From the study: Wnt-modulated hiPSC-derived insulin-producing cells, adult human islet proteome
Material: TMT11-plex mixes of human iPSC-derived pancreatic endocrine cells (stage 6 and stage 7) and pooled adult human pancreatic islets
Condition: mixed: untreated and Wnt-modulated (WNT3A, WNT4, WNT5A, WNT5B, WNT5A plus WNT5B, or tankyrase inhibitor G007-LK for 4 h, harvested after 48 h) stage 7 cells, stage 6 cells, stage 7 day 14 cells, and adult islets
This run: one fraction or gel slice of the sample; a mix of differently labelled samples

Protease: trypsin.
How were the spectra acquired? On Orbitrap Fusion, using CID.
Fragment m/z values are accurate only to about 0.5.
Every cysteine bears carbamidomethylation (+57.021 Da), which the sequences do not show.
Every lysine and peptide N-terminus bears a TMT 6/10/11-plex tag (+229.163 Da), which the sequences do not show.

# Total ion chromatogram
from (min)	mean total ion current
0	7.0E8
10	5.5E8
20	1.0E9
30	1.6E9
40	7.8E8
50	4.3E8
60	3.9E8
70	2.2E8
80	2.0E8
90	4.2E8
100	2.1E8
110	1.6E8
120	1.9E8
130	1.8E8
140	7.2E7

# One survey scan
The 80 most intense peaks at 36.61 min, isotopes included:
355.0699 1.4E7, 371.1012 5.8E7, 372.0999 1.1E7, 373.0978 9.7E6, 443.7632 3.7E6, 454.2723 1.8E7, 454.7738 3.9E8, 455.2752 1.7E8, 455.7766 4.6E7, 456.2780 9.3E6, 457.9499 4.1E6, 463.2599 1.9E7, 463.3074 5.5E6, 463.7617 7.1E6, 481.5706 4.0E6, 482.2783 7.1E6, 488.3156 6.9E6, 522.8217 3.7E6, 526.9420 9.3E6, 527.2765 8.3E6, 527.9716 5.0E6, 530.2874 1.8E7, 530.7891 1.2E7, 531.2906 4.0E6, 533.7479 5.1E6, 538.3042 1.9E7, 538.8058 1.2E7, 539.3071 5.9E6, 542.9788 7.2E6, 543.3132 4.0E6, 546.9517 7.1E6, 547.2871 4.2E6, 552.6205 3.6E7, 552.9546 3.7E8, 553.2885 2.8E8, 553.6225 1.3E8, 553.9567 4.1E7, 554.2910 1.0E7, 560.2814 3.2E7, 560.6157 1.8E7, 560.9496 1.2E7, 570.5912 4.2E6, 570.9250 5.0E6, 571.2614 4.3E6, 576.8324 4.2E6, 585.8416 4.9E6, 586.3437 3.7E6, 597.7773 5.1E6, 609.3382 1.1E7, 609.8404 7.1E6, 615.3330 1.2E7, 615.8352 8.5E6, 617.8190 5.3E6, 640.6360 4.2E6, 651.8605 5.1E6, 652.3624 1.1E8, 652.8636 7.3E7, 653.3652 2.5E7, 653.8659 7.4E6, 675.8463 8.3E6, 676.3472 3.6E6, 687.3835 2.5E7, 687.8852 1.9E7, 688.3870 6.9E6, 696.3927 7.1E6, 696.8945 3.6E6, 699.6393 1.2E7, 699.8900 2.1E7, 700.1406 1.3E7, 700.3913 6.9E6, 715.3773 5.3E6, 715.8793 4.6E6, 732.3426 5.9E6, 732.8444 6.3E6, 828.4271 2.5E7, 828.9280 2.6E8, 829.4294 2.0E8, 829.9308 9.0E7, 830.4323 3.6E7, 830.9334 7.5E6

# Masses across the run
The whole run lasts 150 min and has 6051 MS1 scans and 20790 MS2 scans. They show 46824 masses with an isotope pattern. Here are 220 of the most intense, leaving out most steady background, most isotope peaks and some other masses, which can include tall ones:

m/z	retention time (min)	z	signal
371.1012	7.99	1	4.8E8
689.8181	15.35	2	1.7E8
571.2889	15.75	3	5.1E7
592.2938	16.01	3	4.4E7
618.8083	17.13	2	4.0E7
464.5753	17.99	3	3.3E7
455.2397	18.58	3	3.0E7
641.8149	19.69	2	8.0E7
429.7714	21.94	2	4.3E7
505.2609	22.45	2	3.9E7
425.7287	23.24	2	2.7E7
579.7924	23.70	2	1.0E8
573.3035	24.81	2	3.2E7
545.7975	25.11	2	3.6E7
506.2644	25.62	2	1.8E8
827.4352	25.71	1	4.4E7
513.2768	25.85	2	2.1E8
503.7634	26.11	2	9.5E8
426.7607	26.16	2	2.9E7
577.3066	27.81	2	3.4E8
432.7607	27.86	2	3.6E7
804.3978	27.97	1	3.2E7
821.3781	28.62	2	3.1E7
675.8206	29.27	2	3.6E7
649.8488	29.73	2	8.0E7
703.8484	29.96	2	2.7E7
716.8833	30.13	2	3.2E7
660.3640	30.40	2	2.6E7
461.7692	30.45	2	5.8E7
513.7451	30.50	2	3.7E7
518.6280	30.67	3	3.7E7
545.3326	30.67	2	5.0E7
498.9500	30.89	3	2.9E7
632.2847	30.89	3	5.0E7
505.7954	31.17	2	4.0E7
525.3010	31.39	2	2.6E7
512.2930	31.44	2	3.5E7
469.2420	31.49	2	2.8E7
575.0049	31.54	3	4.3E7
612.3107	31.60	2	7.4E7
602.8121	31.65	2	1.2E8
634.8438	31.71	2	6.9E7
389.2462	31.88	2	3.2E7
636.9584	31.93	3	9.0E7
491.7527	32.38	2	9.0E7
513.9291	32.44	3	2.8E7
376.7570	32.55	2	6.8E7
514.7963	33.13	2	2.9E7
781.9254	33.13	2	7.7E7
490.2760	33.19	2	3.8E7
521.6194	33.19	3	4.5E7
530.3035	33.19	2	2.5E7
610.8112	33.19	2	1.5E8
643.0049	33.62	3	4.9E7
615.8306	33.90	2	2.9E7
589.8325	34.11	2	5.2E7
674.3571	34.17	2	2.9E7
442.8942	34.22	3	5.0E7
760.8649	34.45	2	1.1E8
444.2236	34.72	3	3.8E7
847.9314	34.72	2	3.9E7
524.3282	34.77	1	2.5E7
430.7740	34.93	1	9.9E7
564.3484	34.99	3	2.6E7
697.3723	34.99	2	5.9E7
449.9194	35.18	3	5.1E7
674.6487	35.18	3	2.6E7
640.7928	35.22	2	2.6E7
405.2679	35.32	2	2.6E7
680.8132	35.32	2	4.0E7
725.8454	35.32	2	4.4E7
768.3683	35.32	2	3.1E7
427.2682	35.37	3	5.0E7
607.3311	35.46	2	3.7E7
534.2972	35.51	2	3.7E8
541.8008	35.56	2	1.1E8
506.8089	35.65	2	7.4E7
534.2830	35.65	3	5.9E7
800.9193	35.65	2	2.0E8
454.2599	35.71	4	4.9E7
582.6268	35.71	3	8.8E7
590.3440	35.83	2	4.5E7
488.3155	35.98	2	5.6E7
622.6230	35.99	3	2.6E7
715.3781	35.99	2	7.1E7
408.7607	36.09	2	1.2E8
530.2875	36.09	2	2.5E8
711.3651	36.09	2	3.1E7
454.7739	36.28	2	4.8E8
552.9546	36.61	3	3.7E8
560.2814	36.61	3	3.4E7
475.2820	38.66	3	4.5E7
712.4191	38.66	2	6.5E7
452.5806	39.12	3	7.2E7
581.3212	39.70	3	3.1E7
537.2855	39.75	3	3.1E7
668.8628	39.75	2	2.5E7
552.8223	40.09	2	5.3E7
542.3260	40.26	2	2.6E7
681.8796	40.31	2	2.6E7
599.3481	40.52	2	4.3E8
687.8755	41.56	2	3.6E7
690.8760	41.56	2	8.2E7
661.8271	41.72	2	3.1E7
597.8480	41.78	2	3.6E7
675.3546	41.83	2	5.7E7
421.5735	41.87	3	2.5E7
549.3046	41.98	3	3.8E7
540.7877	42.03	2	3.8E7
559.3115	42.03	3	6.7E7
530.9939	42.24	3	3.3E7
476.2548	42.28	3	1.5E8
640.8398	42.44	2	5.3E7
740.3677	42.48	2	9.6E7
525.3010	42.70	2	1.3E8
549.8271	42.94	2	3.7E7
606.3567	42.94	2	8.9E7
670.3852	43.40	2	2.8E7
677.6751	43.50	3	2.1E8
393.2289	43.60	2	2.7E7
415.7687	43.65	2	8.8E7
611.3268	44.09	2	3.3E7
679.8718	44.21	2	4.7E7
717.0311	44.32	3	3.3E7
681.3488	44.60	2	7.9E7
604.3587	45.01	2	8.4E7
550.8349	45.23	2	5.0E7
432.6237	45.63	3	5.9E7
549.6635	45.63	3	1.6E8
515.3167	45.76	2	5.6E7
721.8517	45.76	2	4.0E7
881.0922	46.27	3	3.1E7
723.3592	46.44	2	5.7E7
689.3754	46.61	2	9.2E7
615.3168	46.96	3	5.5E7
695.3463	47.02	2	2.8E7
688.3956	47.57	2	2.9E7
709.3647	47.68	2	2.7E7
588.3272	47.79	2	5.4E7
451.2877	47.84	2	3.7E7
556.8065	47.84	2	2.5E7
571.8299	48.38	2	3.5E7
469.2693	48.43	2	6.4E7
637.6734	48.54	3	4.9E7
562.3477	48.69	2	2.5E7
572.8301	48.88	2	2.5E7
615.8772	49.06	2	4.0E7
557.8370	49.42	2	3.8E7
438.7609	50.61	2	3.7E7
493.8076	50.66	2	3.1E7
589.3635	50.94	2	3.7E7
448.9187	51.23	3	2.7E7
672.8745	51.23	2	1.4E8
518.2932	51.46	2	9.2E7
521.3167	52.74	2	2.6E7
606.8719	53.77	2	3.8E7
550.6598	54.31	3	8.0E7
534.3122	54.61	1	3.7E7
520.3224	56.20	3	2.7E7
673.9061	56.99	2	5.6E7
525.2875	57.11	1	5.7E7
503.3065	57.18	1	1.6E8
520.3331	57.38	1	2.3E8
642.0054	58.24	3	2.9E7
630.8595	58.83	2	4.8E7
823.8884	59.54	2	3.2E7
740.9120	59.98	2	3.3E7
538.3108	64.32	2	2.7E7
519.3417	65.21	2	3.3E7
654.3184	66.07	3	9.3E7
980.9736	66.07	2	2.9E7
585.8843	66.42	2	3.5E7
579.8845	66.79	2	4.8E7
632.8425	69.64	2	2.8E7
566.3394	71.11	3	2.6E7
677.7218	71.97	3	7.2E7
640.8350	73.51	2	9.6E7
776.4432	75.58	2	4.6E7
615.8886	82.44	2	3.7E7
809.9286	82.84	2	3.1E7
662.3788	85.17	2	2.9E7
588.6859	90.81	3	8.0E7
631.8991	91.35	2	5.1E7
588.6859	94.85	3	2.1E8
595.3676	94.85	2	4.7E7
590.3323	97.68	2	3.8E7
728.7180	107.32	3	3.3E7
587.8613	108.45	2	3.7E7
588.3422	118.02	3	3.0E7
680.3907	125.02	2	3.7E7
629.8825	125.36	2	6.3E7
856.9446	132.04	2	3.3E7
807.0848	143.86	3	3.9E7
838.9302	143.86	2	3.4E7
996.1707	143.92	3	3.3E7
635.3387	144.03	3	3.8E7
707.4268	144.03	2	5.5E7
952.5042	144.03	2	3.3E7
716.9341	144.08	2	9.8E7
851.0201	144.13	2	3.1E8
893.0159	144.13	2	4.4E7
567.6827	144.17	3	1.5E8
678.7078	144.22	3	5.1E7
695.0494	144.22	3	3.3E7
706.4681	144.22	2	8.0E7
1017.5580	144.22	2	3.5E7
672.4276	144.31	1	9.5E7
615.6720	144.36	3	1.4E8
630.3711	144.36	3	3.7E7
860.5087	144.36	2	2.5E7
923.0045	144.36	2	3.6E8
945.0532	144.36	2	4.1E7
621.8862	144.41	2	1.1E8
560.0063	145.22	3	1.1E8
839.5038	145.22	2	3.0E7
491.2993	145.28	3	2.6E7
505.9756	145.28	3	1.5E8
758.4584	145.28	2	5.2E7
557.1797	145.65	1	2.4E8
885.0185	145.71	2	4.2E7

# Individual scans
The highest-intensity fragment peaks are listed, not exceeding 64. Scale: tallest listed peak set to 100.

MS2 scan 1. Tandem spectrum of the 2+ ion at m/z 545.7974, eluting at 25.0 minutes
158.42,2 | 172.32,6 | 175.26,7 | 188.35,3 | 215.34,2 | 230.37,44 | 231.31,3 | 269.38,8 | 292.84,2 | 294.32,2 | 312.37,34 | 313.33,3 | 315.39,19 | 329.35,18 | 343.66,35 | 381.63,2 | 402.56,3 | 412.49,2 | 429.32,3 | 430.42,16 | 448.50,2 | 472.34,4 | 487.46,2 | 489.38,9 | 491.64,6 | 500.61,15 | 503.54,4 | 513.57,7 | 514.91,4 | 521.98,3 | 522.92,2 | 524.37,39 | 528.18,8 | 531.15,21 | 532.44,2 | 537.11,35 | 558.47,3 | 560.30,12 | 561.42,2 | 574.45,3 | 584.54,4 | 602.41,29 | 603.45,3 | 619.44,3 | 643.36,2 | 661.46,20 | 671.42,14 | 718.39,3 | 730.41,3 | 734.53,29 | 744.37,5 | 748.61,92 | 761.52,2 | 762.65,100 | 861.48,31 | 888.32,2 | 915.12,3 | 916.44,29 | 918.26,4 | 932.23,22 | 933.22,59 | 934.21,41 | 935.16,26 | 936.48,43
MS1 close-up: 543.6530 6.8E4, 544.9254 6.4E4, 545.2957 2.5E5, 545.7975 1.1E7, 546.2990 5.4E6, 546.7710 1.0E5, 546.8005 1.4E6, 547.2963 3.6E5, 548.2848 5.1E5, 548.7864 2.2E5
Call: LSTACPGR
Estimated confidence: almost certain, 99%
Source protein: Exportin-2 (CSE1L, P55060)
Ions assigned:
762.65 → b5
748.61 → y7
537.11 → prec-H2O^2+
343.66 → b1
916.44 → b7
734.53 → a5
602.41 → b4
661.46 → y6
315.39 → a1
329.35 → y3
430.42 → b2
560.30 → y5
489.38 → y4
175.26 → y1
513.57 → b3-H2O
472.34 → y4-NH3
584.54 → b4-H2O
503.54 → a3
603.45 → b4 isotope
402.56 → a2
730.41 → y7-H2O
643.36 → y6-H2O
412.49 → b2-H2O
561.42 → y5 isotope
215.34 → y2-NH3

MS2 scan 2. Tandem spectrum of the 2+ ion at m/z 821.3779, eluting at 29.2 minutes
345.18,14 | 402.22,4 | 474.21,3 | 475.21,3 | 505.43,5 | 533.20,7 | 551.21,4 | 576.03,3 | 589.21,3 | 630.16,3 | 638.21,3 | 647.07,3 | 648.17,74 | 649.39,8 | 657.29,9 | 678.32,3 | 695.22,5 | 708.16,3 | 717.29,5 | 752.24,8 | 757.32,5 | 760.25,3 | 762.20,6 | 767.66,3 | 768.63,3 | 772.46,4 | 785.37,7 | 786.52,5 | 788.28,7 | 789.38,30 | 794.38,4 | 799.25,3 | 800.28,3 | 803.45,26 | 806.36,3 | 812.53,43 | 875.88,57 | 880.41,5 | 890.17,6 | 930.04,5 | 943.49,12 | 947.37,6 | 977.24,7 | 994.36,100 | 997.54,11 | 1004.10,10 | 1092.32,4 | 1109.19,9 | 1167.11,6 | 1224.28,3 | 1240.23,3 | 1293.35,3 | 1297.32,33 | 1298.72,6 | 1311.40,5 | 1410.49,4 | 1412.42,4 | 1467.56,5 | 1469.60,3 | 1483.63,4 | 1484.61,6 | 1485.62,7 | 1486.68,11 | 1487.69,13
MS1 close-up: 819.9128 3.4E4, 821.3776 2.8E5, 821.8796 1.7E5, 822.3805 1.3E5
Call: DGMDNQGGYGSVGR
Estimated confidence: almost certain, 99%
Source protein: Heterogeneous nuclear ribonucleoprotein H3 (HNRNPH3, P31942)
Ions assigned:
994.36 → y10
648.17 → b4
812.53 → prec-H2O^2+
1297.32 → y13
345.18 → b1
1004.10 → b8
1109.19 → y11
752.24 → y8
977.24 → y10-NH3
533.20 → b3
890.17 → b6
947.37 → b7
762.20 → b5
880.41 → y9
1311.40 → b11
1467.56 → b13
695.22 → y7
402.22 → b2
1410.49 → b12
1092.32 → y11-NH3
1224.28 → b10
1293.35 → b11-H2O
630.16 → b4-H2O
1240.23 → y12
638.21 → y6

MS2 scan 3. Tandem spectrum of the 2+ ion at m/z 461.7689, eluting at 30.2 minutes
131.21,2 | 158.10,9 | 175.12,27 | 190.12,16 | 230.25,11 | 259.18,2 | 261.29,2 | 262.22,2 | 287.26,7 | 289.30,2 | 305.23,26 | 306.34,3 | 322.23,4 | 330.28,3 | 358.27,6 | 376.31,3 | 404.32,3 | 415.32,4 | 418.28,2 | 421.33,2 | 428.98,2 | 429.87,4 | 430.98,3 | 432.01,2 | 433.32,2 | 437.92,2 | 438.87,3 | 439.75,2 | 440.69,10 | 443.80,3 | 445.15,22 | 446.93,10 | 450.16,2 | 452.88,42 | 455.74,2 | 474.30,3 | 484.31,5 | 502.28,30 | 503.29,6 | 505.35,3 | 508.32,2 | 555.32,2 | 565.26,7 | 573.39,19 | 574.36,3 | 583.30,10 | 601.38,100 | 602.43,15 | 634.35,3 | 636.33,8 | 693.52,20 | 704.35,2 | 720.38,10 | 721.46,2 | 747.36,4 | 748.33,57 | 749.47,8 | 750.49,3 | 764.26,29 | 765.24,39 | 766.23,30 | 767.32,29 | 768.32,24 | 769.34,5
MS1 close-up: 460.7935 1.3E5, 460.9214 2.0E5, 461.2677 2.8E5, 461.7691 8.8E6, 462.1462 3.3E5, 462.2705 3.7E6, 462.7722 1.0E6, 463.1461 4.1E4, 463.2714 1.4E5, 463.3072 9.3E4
Call: GAGSVFR
Estimated confidence: almost certain, 99%
Source protein: Large ribosomal subunit protein uL2 (RPL8, P62917)
Ions assigned:
601.38 → b5
748.33 → b6
452.88 → prec-H2O^2+
502.28 → b4
175.12 → y1
305.23 → y2-NH3
573.39 → a5
602.43 → b5 isotope
720.38 → a6
583.30 → b5-H2O
158.10 → y1-NH3
636.33 → y6
749.47 → b6 isotope
287.26 → b1
565.26 → y5
358.27 → b2
503.29 → b4 isotope
484.31 → b4-H2O
322.23 → y2
415.32 → b3
404.32 → y3-NH3
330.28 → a2
474.30 → a4
421.33 → y3
259.18 → a1
508.32 → y4

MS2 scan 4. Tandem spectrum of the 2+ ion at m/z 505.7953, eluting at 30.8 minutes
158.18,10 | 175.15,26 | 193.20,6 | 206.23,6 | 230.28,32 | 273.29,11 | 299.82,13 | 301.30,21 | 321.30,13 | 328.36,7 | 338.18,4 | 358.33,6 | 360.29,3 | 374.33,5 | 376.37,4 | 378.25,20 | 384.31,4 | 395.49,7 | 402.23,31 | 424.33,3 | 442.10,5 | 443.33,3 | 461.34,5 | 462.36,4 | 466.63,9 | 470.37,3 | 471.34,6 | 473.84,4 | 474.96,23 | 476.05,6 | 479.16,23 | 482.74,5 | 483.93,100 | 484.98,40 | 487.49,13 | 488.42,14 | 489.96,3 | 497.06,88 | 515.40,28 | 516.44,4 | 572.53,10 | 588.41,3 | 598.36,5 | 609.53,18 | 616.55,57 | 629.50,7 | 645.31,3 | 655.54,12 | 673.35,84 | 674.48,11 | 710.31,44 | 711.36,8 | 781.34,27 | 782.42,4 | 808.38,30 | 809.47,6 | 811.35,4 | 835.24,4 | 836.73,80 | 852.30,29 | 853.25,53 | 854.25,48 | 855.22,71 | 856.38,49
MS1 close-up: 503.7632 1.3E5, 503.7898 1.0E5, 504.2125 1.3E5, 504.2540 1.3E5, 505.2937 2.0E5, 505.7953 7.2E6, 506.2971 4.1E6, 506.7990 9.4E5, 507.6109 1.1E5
Call: ATITGYR
Estimated confidence: almost certain, 99%
Source protein: Fibronectin (FN1, P02751)
Ions assigned:
497.06 → prec-H2O^2+
673.35 → b5
836.73 → b6
616.55 → b4
710.31 → y6
402.23 → b2
515.40 → b3
175.15 → y1
301.30 → b1
378.25 → y3-NH3
609.53 → y5
487.49 → a3
321.30 → y2-NH3
655.54 → b5-H2O
273.29 → a1
674.48 → b5 isotope
158.18 → y1-NH3
711.36 → y6 isotope
598.36 → b4-H2O
374.33 → a2
384.31 → b2-H2O
516.44 → b3 isotope
338.18 → y2
588.41 → a4

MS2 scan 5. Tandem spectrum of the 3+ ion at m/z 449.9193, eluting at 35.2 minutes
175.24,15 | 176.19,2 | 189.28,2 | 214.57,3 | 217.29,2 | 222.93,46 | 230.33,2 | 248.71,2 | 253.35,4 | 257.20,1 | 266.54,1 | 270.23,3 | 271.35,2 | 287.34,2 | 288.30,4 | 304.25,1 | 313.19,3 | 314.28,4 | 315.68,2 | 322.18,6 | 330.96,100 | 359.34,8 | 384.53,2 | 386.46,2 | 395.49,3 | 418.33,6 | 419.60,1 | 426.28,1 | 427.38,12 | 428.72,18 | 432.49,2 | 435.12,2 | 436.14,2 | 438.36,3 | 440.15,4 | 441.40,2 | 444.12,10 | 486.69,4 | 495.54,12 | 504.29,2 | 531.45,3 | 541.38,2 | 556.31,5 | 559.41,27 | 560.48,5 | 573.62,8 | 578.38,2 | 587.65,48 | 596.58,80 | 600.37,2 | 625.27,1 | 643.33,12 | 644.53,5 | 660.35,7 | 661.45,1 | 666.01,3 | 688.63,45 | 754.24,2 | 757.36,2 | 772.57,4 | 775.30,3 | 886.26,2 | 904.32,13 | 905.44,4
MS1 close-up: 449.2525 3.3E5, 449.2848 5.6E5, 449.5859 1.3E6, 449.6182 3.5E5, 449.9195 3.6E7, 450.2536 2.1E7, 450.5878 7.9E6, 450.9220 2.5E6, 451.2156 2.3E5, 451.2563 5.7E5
Call: ESIESEIRR
Estimated confidence: almost certain, 99%
Source protein: Transitional endoplasmic reticulum ATPase (VCP, P55072)
Ions assigned:
330.96 → y5^2+
587.65 → b8^2+
222.93 → y3^2+
688.63 → b4
559.41 → b3
175.24 → y1
904.32 → b6
427.38 → y3-NH3
643.33 → y5-NH3
495.54 → y8^2+
573.62 → y4
359.34 → b1
660.35 → y5
418.33 → a2
560.48 → b3 isotope
314.28 → y2-NH3
905.44 → b6 isotope
395.49 → y6^2+
775.30 → b5
531.45 → a3
313.19 → y2-H2O
541.38 → b3-H2O
661.45 → y5 isotope

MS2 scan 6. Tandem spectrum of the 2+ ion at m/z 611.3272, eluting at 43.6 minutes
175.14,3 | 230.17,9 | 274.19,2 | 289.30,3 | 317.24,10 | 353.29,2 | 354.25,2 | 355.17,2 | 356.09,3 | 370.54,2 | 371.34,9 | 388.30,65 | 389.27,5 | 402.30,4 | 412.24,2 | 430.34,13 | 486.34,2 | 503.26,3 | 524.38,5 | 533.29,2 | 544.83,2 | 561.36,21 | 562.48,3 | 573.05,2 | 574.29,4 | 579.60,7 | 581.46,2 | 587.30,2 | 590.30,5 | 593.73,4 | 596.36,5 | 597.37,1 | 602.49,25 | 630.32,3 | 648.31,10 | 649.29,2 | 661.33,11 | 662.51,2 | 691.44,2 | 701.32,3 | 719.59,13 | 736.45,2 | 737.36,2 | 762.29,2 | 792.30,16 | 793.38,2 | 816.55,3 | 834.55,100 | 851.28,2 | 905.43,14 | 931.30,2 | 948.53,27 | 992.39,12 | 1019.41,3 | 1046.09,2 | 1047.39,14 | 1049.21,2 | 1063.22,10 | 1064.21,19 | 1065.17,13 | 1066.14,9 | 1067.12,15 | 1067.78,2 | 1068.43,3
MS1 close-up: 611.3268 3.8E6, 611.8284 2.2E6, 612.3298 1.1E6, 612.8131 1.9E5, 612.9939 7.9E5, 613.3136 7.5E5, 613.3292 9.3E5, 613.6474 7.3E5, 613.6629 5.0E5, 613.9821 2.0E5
Call: SLMSADNVR
Estimated confidence: almost certain, 99%
Source protein: ATP-dependent RNA helicase DHX15 (DHX15, O43143)
Ions assigned:
834.55 → b6
388.30 → y3
948.53 → b7
602.49 → prec-H2O^2+
561.36 → b3
792.30 → y7
905.43 → y8
430.34 → b2
661.33 → y6
648.31 → b4
317.24 → b1
371.34 → y3-NH3
389.27 → y3 isotope
402.30 → a2
574.29 → y5
289.30 → a1
701.32 → b5-H2O
816.55 → b6-H2O
562.48 → b3 isotope
630.32 → b4-H2O
503.26 → y4
175.14 → y1
533.29 → a3
412.24 → b2-H2O
274.19 → y2
793.38 → y7 isotope
662.51 → y6 isotope
649.29 → b4 isotope

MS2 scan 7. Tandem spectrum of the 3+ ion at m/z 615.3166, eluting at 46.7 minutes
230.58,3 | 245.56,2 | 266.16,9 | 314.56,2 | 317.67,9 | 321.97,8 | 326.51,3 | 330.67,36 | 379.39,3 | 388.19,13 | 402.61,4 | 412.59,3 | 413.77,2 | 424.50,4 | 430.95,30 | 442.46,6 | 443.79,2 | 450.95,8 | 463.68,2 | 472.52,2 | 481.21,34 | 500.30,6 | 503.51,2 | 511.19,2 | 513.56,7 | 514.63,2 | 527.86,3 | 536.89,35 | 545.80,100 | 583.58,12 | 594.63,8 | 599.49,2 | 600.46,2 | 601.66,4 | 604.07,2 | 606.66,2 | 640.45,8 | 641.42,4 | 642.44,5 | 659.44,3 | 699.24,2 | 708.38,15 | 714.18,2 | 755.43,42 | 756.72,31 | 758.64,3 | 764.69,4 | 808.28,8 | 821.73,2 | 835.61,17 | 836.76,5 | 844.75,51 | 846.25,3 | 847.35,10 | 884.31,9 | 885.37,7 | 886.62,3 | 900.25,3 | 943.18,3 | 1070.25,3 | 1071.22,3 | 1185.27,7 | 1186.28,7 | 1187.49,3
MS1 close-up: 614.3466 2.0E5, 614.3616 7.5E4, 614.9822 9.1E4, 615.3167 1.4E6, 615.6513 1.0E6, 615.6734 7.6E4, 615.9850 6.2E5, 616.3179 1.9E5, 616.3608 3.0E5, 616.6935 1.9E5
Call: SIPLDEGEDEAQRR
Estimated confidence: almost certain, 99%
Source protein: Cytoplasmic dynein 1 heavy chain 1 (DYNC1H1, Q14204)
Ions assigned:
755.43 → b5
330.67 → y5^2+
481.21 → y8^2+
835.61 → b13^2+
388.19 → y6^2+
884.31 → b6
640.45 → b4

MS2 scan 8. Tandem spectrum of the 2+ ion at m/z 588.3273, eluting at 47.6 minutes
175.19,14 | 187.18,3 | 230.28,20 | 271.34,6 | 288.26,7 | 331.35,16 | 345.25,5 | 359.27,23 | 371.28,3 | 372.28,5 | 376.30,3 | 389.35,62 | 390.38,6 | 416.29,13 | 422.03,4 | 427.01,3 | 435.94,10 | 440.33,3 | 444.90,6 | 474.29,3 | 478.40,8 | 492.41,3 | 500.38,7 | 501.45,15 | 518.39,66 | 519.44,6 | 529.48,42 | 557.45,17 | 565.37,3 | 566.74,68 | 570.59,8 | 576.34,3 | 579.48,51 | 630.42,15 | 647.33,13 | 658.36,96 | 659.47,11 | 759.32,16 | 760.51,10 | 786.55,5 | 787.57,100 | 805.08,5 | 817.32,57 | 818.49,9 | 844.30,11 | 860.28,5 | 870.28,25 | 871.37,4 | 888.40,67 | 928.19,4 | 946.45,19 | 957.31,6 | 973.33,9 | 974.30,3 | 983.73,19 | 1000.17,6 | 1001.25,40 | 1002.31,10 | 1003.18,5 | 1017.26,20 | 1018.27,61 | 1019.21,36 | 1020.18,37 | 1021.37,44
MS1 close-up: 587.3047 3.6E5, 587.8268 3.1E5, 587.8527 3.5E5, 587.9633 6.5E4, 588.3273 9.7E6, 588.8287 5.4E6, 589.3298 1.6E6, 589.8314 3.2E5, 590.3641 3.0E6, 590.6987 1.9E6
Call: EGLEETLR
Estimated confidence: almost certain, 99%
Source protein: Neurofilament light polypeptide (NEFL, P07196)
Ions assigned:
787.57 → b5
658.36 → b4
888.40 → b6
518.39 → y4
389.35 → y3
817.32 → y7
579.48 → prec-H2O^2+
529.48 → b3
359.27 → b1
983.73 → b7-H2O
331.35 → a1
501.45 → a3
630.42 → y5-NH3 or a4
175.19 → y1
647.33 → y5
416.29 → b2
659.47 → b4 isotope
818.49 → y7 isotope
500.38 → y4-H2O
288.26 → y2
271.34 → y2-NH3
390.38 → y3 isotope
519.44 → y4 isotope
371.28 → y3-H2O

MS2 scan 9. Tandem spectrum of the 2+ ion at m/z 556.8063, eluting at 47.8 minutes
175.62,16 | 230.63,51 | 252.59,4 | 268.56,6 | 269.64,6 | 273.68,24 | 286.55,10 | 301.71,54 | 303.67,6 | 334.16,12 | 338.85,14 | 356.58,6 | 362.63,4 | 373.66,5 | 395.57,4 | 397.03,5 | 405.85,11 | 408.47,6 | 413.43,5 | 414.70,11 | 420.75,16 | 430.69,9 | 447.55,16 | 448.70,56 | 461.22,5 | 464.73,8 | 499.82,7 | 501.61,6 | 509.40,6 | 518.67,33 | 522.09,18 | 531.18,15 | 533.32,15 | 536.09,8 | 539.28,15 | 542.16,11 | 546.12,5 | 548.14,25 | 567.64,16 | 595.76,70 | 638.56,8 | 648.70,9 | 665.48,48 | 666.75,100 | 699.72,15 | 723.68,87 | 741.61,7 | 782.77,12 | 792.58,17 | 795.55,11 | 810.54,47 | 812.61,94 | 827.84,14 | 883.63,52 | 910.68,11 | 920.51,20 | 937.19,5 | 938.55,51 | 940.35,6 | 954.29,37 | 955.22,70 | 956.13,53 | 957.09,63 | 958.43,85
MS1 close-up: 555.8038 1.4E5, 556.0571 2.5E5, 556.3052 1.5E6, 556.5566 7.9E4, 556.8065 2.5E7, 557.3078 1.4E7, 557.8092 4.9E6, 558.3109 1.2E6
Call: AFFAGSQR
Estimated confidence: almost certain, 99%
Source protein: Neutral alpha-glucosidase AB (GANAB, Q14697)
Ions assigned:
666.75 → b4
812.61 → y7
723.68 → b5
595.76 → b3
448.70 → b2
938.55 → b7
665.48 → y6
810.54 → b6
518.67 → y5
548.14 → prec-H2O^2+
273.68 → a1
792.58 → b6-H2O
447.55 → y4
567.64 → a3
420.75 → a2
175.62 → y1
648.70 → b4-H2O or y6-NH3
430.69 → b2-H2O
638.56 → a4
501.61 → y5-NH3
303.67 → y2

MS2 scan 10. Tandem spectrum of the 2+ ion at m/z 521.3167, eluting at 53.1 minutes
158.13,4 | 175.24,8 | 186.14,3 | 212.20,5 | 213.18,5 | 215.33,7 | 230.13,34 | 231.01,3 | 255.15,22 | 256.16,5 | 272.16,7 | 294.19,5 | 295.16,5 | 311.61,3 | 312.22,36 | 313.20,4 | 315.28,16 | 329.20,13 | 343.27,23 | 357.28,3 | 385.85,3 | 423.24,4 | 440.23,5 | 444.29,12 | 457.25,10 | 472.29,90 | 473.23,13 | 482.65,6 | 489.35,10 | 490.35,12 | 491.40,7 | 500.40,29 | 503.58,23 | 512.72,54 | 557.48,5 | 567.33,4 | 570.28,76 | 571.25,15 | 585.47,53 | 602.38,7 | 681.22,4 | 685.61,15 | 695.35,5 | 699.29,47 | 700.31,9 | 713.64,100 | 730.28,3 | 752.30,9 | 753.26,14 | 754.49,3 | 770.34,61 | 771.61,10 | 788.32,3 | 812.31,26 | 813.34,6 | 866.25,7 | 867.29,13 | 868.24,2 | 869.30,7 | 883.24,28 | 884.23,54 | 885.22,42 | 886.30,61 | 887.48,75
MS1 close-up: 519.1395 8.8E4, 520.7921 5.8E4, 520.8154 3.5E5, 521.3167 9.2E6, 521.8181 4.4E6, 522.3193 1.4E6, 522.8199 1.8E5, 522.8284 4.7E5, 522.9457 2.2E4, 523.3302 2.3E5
Call: LELQGPR
Estimated confidence: more likely than not, 70%
Alternatives: LEIQGPR, less likely, 30%
The I/L forms fit the peaks equally well.
Source protein: Nucleolin (NCL, P19338) (or a close relative)
Ions assigned for the first candidate:
713.64 → b4
472.29 → b2
570.28 → y5
770.34 → b5
512.72 → prec-H2O^2+
585.47 → b3
699.29 → y6
343.27 → b1
255.15 → y2-NH3
315.28 → a1
571.25 → y5 isotope
473.23 → b2 isotope
329.20 → y3
867.29 → b6
444.29 → a2
457.25 → y4
752.30 → b5-H2O
700.31 → y6 isotope
175.24 → y1
272.16 → y2
440.23 → y4-NH3
695.35 → b4-H2O
557.48 → a3
681.22 → y6-H2O
158.13 → y1-NH3
567.33 → b3-H2O
868.24 → b6 isotope

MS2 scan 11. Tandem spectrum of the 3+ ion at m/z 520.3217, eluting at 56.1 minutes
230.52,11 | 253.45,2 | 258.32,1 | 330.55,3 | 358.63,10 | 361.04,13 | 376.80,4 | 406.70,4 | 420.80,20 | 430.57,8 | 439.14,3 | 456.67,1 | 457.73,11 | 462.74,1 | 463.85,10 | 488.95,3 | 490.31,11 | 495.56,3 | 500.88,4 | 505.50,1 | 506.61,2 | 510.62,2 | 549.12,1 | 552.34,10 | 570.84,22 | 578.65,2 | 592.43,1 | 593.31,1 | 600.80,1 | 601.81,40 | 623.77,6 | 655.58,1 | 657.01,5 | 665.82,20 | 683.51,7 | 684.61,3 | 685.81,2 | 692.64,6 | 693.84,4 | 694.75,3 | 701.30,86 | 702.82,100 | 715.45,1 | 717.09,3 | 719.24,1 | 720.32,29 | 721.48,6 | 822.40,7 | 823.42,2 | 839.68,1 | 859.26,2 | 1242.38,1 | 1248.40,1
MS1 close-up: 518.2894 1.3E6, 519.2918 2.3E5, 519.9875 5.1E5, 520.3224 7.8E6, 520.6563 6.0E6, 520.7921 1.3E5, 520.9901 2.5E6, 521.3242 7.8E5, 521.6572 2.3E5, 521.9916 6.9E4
Call: QVLIRPCSK
Estimated confidence: almost certain, 99%
Source protein: Small ribosomal subunit protein uS8 (RPS15A, P62244)
Ions assigned:
601.81 → y8^2+
570.84 → b3
665.82 → b4-H2O
361.04 → y4^2+
457.73 → b2
358.63 → b1
623.77 → y3
495.56 → y6^2+
330.55 → a1
439.14 → y5^2+

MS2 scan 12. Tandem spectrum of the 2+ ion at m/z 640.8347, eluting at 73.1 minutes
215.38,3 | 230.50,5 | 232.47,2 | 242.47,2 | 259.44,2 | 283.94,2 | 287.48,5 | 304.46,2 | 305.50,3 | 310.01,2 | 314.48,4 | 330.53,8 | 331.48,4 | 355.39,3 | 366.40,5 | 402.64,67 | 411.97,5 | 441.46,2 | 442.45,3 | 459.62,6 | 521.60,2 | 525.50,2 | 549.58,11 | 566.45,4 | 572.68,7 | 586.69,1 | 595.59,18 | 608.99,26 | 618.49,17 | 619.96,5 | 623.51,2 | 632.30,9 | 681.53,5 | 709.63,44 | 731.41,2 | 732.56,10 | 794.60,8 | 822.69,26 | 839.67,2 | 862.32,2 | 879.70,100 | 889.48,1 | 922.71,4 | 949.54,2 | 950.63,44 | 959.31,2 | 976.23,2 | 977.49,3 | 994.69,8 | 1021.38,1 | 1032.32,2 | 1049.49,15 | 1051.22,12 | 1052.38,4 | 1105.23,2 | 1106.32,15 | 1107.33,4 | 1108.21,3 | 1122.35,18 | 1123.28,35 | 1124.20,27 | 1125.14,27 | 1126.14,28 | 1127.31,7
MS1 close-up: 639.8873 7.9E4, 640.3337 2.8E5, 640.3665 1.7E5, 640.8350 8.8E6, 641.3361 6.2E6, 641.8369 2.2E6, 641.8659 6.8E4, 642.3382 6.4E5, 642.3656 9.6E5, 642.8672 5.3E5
Call: GDFCIQVGR
Estimated confidence: almost certain, 99%
Source protein: Isoform 3 of Nucleoside diphosphate kinase B (NME2, P22392-2) (or a close relative)
Ions assigned:
879.70 → y7
402.64 → b2
950.63 → b6
709.63 → b4
822.69 → b5
549.58 → b3
732.56 → y6
632.30 → prec-H2O^2+
994.69 → y8
794.60 → a5
572.68 → y5
459.62 → y4
230.50 → y4^2+
287.48 → b1
681.53 → a4
922.71 → a6
314.48 → y3-NH3
442.45 → y4-NH3
215.38 → y2-NH3
521.60 → a3
232.47 → y2

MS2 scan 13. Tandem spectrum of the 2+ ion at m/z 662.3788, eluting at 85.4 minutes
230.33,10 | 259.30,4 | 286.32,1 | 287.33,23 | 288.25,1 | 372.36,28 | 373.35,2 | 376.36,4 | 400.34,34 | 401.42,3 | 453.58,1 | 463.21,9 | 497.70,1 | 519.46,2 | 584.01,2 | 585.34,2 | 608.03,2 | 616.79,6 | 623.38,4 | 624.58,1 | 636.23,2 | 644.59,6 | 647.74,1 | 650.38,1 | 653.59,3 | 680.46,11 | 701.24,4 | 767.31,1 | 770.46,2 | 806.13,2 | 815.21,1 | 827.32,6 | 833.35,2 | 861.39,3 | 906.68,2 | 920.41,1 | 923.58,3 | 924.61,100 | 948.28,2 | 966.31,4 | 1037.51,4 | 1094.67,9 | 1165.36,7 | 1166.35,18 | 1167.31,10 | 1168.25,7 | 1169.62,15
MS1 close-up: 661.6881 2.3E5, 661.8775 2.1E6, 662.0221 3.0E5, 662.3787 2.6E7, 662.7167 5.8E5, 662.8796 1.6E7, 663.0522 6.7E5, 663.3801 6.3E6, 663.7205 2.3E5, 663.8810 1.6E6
Call: GLPFGCSK
Estimated confidence: almost certain, 99%
Source protein: Heterogeneous nuclear ribonucleoprotein H (HNRNPH1, P31943) (or a close relative)
Ions assigned:
924.61 → y6
400.34 → b2
372.36 → a2
287.33 → b1
680.46 → y4
463.21 → y2
644.59 → b4
827.32 → y5
376.36 → y1
1037.51 → y7
259.30 → a1
623.38 → y3
653.59 → prec-H2O^2+
401.42 → b2 isotope
861.39 → b6
906.68 → y6-H2O
519.46 → y7^2+

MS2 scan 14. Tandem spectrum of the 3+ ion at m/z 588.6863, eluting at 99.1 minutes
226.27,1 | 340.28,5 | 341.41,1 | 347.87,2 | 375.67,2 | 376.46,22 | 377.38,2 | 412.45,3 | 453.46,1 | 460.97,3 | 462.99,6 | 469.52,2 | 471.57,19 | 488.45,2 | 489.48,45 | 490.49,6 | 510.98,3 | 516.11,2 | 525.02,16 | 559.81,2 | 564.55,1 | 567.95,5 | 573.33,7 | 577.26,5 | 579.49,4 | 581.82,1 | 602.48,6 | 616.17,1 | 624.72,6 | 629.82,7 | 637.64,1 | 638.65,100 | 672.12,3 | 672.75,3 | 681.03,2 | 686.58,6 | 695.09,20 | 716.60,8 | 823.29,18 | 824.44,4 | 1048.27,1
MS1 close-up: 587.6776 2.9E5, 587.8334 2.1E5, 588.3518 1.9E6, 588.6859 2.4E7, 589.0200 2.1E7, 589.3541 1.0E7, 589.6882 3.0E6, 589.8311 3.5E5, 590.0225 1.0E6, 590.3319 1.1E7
Call: HLVDEPQNLIK
Estimated confidence: almost certain, 99%
Source protein: Albumin (ALB, P02769, Bos taurus), a common contaminant
Ions assigned:
638.65 → b9^2+
489.48 → y2
376.46 → y1
695.09 → b10^2+
471.57 → y6^2+
525.02 → b7^2+
716.60 → y4
602.48 → y3
490.49 → y2 isotope
579.49 → b3
460.97 → b6^2+
412.45 → b5^2+
377.38 → y1 isotope
347.87 → b4^2+

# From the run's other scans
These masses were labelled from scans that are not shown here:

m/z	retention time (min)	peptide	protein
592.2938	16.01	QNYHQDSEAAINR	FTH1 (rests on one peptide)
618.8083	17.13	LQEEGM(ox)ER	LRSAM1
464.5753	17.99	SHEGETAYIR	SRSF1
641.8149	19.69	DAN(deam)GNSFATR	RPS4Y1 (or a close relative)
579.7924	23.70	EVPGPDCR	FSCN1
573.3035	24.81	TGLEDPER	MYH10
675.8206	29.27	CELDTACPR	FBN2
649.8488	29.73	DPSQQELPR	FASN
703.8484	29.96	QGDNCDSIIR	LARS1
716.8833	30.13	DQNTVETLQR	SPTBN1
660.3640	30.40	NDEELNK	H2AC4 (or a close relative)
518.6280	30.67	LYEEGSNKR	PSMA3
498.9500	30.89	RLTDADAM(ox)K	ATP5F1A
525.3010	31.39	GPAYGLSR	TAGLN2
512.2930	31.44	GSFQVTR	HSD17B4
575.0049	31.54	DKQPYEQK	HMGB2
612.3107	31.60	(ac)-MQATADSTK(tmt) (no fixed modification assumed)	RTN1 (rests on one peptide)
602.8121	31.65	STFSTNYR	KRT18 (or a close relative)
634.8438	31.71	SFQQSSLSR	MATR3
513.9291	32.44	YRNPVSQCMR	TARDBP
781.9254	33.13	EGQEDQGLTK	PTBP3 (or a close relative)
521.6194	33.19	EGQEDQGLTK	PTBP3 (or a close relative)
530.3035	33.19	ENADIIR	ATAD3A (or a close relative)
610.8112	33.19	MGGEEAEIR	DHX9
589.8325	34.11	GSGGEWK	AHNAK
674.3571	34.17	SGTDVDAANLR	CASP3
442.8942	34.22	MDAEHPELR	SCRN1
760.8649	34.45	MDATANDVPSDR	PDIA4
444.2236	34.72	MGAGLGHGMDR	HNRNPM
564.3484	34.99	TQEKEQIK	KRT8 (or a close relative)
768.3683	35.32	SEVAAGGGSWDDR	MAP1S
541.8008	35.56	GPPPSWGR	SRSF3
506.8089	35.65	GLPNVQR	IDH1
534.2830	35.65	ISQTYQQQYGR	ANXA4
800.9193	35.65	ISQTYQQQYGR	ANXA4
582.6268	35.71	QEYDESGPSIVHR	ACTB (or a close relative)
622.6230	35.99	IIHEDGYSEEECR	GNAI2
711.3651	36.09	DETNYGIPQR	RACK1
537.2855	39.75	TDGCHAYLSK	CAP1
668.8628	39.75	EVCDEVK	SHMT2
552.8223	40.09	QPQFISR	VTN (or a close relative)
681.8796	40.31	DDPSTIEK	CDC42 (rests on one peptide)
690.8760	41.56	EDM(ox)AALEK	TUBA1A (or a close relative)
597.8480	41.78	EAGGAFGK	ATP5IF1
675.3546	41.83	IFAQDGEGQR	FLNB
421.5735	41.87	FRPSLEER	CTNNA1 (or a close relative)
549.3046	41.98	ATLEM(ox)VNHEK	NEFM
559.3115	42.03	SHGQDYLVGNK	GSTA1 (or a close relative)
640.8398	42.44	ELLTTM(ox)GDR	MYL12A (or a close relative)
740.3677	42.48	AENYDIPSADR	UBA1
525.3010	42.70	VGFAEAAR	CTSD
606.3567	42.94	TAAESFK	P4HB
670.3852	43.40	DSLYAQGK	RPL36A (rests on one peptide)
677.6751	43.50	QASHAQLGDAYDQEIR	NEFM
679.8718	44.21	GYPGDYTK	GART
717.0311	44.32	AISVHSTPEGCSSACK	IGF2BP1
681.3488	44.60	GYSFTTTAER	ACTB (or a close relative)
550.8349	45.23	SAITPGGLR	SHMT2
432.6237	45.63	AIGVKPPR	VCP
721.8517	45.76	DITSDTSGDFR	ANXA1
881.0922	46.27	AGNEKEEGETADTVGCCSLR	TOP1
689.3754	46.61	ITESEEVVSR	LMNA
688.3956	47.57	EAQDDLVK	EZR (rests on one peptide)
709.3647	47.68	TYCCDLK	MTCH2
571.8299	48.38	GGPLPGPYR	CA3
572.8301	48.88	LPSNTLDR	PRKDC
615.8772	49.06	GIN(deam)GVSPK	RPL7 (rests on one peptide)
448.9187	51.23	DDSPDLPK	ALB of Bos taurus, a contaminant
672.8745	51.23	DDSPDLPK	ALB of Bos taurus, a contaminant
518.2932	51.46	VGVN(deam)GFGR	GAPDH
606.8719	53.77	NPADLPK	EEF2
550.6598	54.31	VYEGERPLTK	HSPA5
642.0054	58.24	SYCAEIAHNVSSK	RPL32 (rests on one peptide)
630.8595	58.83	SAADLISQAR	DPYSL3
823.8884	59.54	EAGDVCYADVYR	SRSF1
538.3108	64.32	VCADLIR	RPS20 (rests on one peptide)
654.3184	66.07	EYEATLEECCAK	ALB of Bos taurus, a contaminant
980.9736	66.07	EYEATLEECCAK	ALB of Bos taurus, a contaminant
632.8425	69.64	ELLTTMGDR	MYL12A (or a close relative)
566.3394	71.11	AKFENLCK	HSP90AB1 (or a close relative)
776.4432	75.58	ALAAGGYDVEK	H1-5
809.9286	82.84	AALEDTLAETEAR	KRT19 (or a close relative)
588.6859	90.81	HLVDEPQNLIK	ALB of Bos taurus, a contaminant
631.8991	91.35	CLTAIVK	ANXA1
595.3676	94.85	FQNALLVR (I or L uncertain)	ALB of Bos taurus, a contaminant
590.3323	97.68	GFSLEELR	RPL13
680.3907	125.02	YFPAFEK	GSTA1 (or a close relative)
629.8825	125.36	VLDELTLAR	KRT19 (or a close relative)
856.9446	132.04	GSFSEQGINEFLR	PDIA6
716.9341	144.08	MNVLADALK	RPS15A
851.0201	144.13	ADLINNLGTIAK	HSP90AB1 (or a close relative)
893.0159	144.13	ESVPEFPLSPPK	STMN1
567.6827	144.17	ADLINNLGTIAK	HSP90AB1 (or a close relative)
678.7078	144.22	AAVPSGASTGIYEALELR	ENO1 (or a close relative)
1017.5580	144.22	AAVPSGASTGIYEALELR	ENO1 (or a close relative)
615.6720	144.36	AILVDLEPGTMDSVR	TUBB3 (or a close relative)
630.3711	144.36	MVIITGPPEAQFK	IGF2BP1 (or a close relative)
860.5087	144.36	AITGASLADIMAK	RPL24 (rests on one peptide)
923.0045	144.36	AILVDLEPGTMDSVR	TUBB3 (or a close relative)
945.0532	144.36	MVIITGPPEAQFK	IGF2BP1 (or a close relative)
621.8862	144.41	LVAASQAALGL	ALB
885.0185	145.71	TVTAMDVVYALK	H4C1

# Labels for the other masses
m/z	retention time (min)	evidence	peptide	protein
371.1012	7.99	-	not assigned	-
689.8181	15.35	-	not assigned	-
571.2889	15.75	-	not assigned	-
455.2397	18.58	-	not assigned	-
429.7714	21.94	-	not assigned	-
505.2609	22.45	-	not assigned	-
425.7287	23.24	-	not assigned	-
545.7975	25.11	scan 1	LSTACPGR	CSE1L
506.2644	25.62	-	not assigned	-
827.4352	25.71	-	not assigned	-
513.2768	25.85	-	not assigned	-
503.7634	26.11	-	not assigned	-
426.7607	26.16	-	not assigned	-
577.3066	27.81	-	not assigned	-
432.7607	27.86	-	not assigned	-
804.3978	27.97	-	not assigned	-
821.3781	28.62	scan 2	DGMDNQGGYGSVGR	HNRNPH3
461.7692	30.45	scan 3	GAGSVFR	RPL8
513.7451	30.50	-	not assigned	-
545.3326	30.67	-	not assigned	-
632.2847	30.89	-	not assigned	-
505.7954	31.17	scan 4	ATITGYR	FN1
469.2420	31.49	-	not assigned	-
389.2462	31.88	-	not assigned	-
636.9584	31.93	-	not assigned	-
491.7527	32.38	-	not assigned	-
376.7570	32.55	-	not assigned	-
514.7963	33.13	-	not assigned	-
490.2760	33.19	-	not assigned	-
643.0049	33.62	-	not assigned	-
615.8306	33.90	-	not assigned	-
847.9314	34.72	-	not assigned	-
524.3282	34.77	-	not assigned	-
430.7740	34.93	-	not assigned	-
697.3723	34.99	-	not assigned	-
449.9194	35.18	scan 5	ESIESEIRR	VCP
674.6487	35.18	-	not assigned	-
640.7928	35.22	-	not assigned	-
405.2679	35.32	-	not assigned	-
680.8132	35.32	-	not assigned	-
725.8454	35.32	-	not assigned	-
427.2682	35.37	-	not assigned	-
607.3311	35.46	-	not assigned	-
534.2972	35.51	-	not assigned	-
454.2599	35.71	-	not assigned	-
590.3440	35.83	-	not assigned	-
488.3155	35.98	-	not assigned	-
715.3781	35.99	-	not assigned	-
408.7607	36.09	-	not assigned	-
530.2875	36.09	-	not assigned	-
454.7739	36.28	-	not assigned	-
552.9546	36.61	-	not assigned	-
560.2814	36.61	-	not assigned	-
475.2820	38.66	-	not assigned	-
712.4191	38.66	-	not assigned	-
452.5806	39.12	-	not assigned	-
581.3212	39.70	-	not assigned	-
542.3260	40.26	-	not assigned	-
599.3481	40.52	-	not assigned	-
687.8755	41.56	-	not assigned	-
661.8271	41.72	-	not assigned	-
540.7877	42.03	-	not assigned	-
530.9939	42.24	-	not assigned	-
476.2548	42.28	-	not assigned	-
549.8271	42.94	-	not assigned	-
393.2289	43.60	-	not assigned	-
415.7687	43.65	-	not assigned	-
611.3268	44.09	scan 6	SLMSADNVR	DHX15
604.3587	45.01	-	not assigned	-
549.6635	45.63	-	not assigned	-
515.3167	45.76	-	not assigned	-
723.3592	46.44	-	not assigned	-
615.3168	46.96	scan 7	SIPLDEGEDEAQRR	DYNC1H1
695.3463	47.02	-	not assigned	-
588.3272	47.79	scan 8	EGLEETLR	NEFL
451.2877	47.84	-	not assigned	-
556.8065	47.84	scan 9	AFFAGSQR	GANAB
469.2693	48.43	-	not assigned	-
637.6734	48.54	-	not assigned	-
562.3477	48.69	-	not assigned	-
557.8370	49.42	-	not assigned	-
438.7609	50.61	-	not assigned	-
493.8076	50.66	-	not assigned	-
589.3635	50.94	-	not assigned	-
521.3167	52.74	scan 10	LELQGPR (I or L uncertain)	NCL (or a close relative)
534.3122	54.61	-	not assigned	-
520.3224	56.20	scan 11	QVLIRPCSK	RPS15A
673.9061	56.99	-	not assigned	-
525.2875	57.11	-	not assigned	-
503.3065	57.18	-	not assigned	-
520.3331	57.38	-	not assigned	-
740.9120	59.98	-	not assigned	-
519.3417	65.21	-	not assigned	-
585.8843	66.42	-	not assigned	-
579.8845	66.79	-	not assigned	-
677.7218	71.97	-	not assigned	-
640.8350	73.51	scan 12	GDFCIQVGR	NME2 (or a close relative)
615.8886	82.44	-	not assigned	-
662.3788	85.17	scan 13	GLPFGCSK	HNRNPH1 (or a close relative)
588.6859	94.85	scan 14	HLVDEPQNLIK	ALB of Bos taurus, a contaminant
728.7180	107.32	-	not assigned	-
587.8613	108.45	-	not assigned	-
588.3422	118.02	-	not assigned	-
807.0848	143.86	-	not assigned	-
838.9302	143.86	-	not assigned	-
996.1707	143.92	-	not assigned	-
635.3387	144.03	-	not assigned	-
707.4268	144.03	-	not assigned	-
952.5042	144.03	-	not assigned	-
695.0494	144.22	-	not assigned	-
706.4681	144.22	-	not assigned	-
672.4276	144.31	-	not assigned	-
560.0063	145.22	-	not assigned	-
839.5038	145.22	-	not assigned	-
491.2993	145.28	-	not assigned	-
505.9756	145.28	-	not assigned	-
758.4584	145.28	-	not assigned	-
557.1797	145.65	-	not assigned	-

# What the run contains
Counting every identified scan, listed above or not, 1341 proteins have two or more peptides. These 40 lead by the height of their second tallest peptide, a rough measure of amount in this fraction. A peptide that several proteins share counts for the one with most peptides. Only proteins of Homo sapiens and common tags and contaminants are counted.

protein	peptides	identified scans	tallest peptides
Tubulin beta-3 chain (TUBB3, Q13509)	12	40	3.6E8 3.3E8 1.1E8
Albumin (ALB, P02769, Bos taurus), a common contaminant	28	93	2.1E8 1.4E8 6.2E7
Actin, cytoplasmic 1 (ACTB, P60709)	14	23	2.6E8 8.8E7 7.9E7
Endoplasmic reticulum chaperone BiP (HSPA5, P11021)	10	13	2.0E8 8.0E7 2.1E7
Tubulin alpha-1A chain (TUBA1A, Q71U36) (or a close relative)	10	36	8.2E7 5.5E7 1.5E7
Protein disulfide-isomerase A4 (PDIA4, P13667)	10	22	1.1E8 5.2E7 2.3E7
Transitional endoplasmic reticulum ATPase (VCP, P55072)	7	10	5.9E7 5.1E7 1.8E7
Annexin A1 (ANXA1, P04083)	6	16	5.1E7 4.0E7 1.3E7
Fatty acid synthase (FASN, P49327)	7	8	8.0E7 3.9E7 1.5E6
Neurofilament medium polypeptide (NEFM, P07197)	4	6	2.1E8 3.8E7 1.1E6
Glutathione S-transferase A1 (GSTA1, P08263) (or a close relative)	3	8	6.7E7 3.7E7 5.4E6
Elongation factor 2 (EEF2, P13639)	10	13	3.8E7 3.6E7 1.2E7
Insulin-like growth factor 2 mRNA-binding protein 1 (IGF2BP1, Q9NZI8)	14	23	4.1E7 3.3E7 8.2E6
Serine/arginine-rich splicing factor 1 (SRSF1, Q07955)	5	5	3.3E7 3.2E7 6.5E5
Keratin, type I cytoskeletal 19 (KRT19, P08727)	13	27	6.3E7 3.1E7 4.7E6
Heterogeneous nuclear ribonucleoprotein H3 (HNRNPH3, P31942)	4	13	3.8E7 3.1E7 4.0E5
Small ribosomal subunit protein uS8 (RPS15A, P62244)	4	12	9.8E7 2.7E7 3.8E6
Myosin regulatory light chain 12A (MYL12A, P19105) (or a close relative)	5	8	5.3E7 2.7E7 9.3E6
Heat shock protein HSP 90-beta (HSP90AB1, P08238)	14	21	3.1E8 2.6E7 8.5E6
Serine hydroxymethyltransferase, mitochondrial (SHMT2, P34897)	5	6	5.0E7 2.5E7 1.0E7
DNA-dependent protein kinase catalytic subunit (PRKDC, P78527)	14	18	2.5E7 2.4E7 1.5E7
Alpha-enolase (ENO1, P06733)	6	9	3.5E7 2.4E7 6.7E5
ATP-dependent RNA helicase DHX15 (DHX15, O43143)	6	13	3.3E7 2.2E7 2.0E6
Annexin A4 (ANXA4, P09525)	4	5	2.0E8 2.2E7 1.8E7
Fibronectin (FN1, P02751)	9	10	4.0E7 2.0E7 5.6E6
Microtubule-associated protein RP/EB family member 1 (MAPRE1, Q15691)	3	5	2.1E7 1.9E7 2.9E6
Glyceraldehyde-3-phosphate dehydrogenase (GAPDH, P04406)	9	22	9.2E7 1.8E7 1.2E7
Ubiquitin-like modifier-activating enzyme 1 (UBA1, P22314)	4	6	9.6E7 1.8E7 9.4E6
Filamin-A (FLNA, P21333)	10	11	1.7E7 1.7E7 5.1E6
DNA topoisomerase 1 (TOP1, P11387)	5	7	3.1E7 1.7E7 2.7E6
26S proteasome regulatory subunit 8 (PSMC5, P62195)	5	7	2.4E7 1.6E7 3.8E5
Calnexin (CANX, P27824)	12	15	1.6E7 1.5E7 8.7E6
Prelamin-A/C (LMNA, P02545)	9	9	9.2E7 1.5E7 1.3E7
Heterogeneous nuclear ribonucleoprotein K (HNRNPK, P61978)	7	9	1.7E7 1.5E7 4.5E6
Plectin (PLEC, Q15149)	19	19	3.4E7 1.4E7 1.0E7
ATP-dependent RNA helicase A (DHX9, Q08211)	8	18	1.5E8 1.4E7 1.1E7
Desmoplakin (DSP, P15924)	15	19	2.1E7 1.3E7 1.2E7
Nucleolin (NCL, P19338)	8	8	2.6E7 1.3E7 2.9E6
Keratin, type II cytoskeletal 8 (KRT8, P05787)	13	17	2.6E7 1.2E7 9.4E6
Albumin (ALB, P02768)	9	12	1.1E8 1.2E7 1.1E7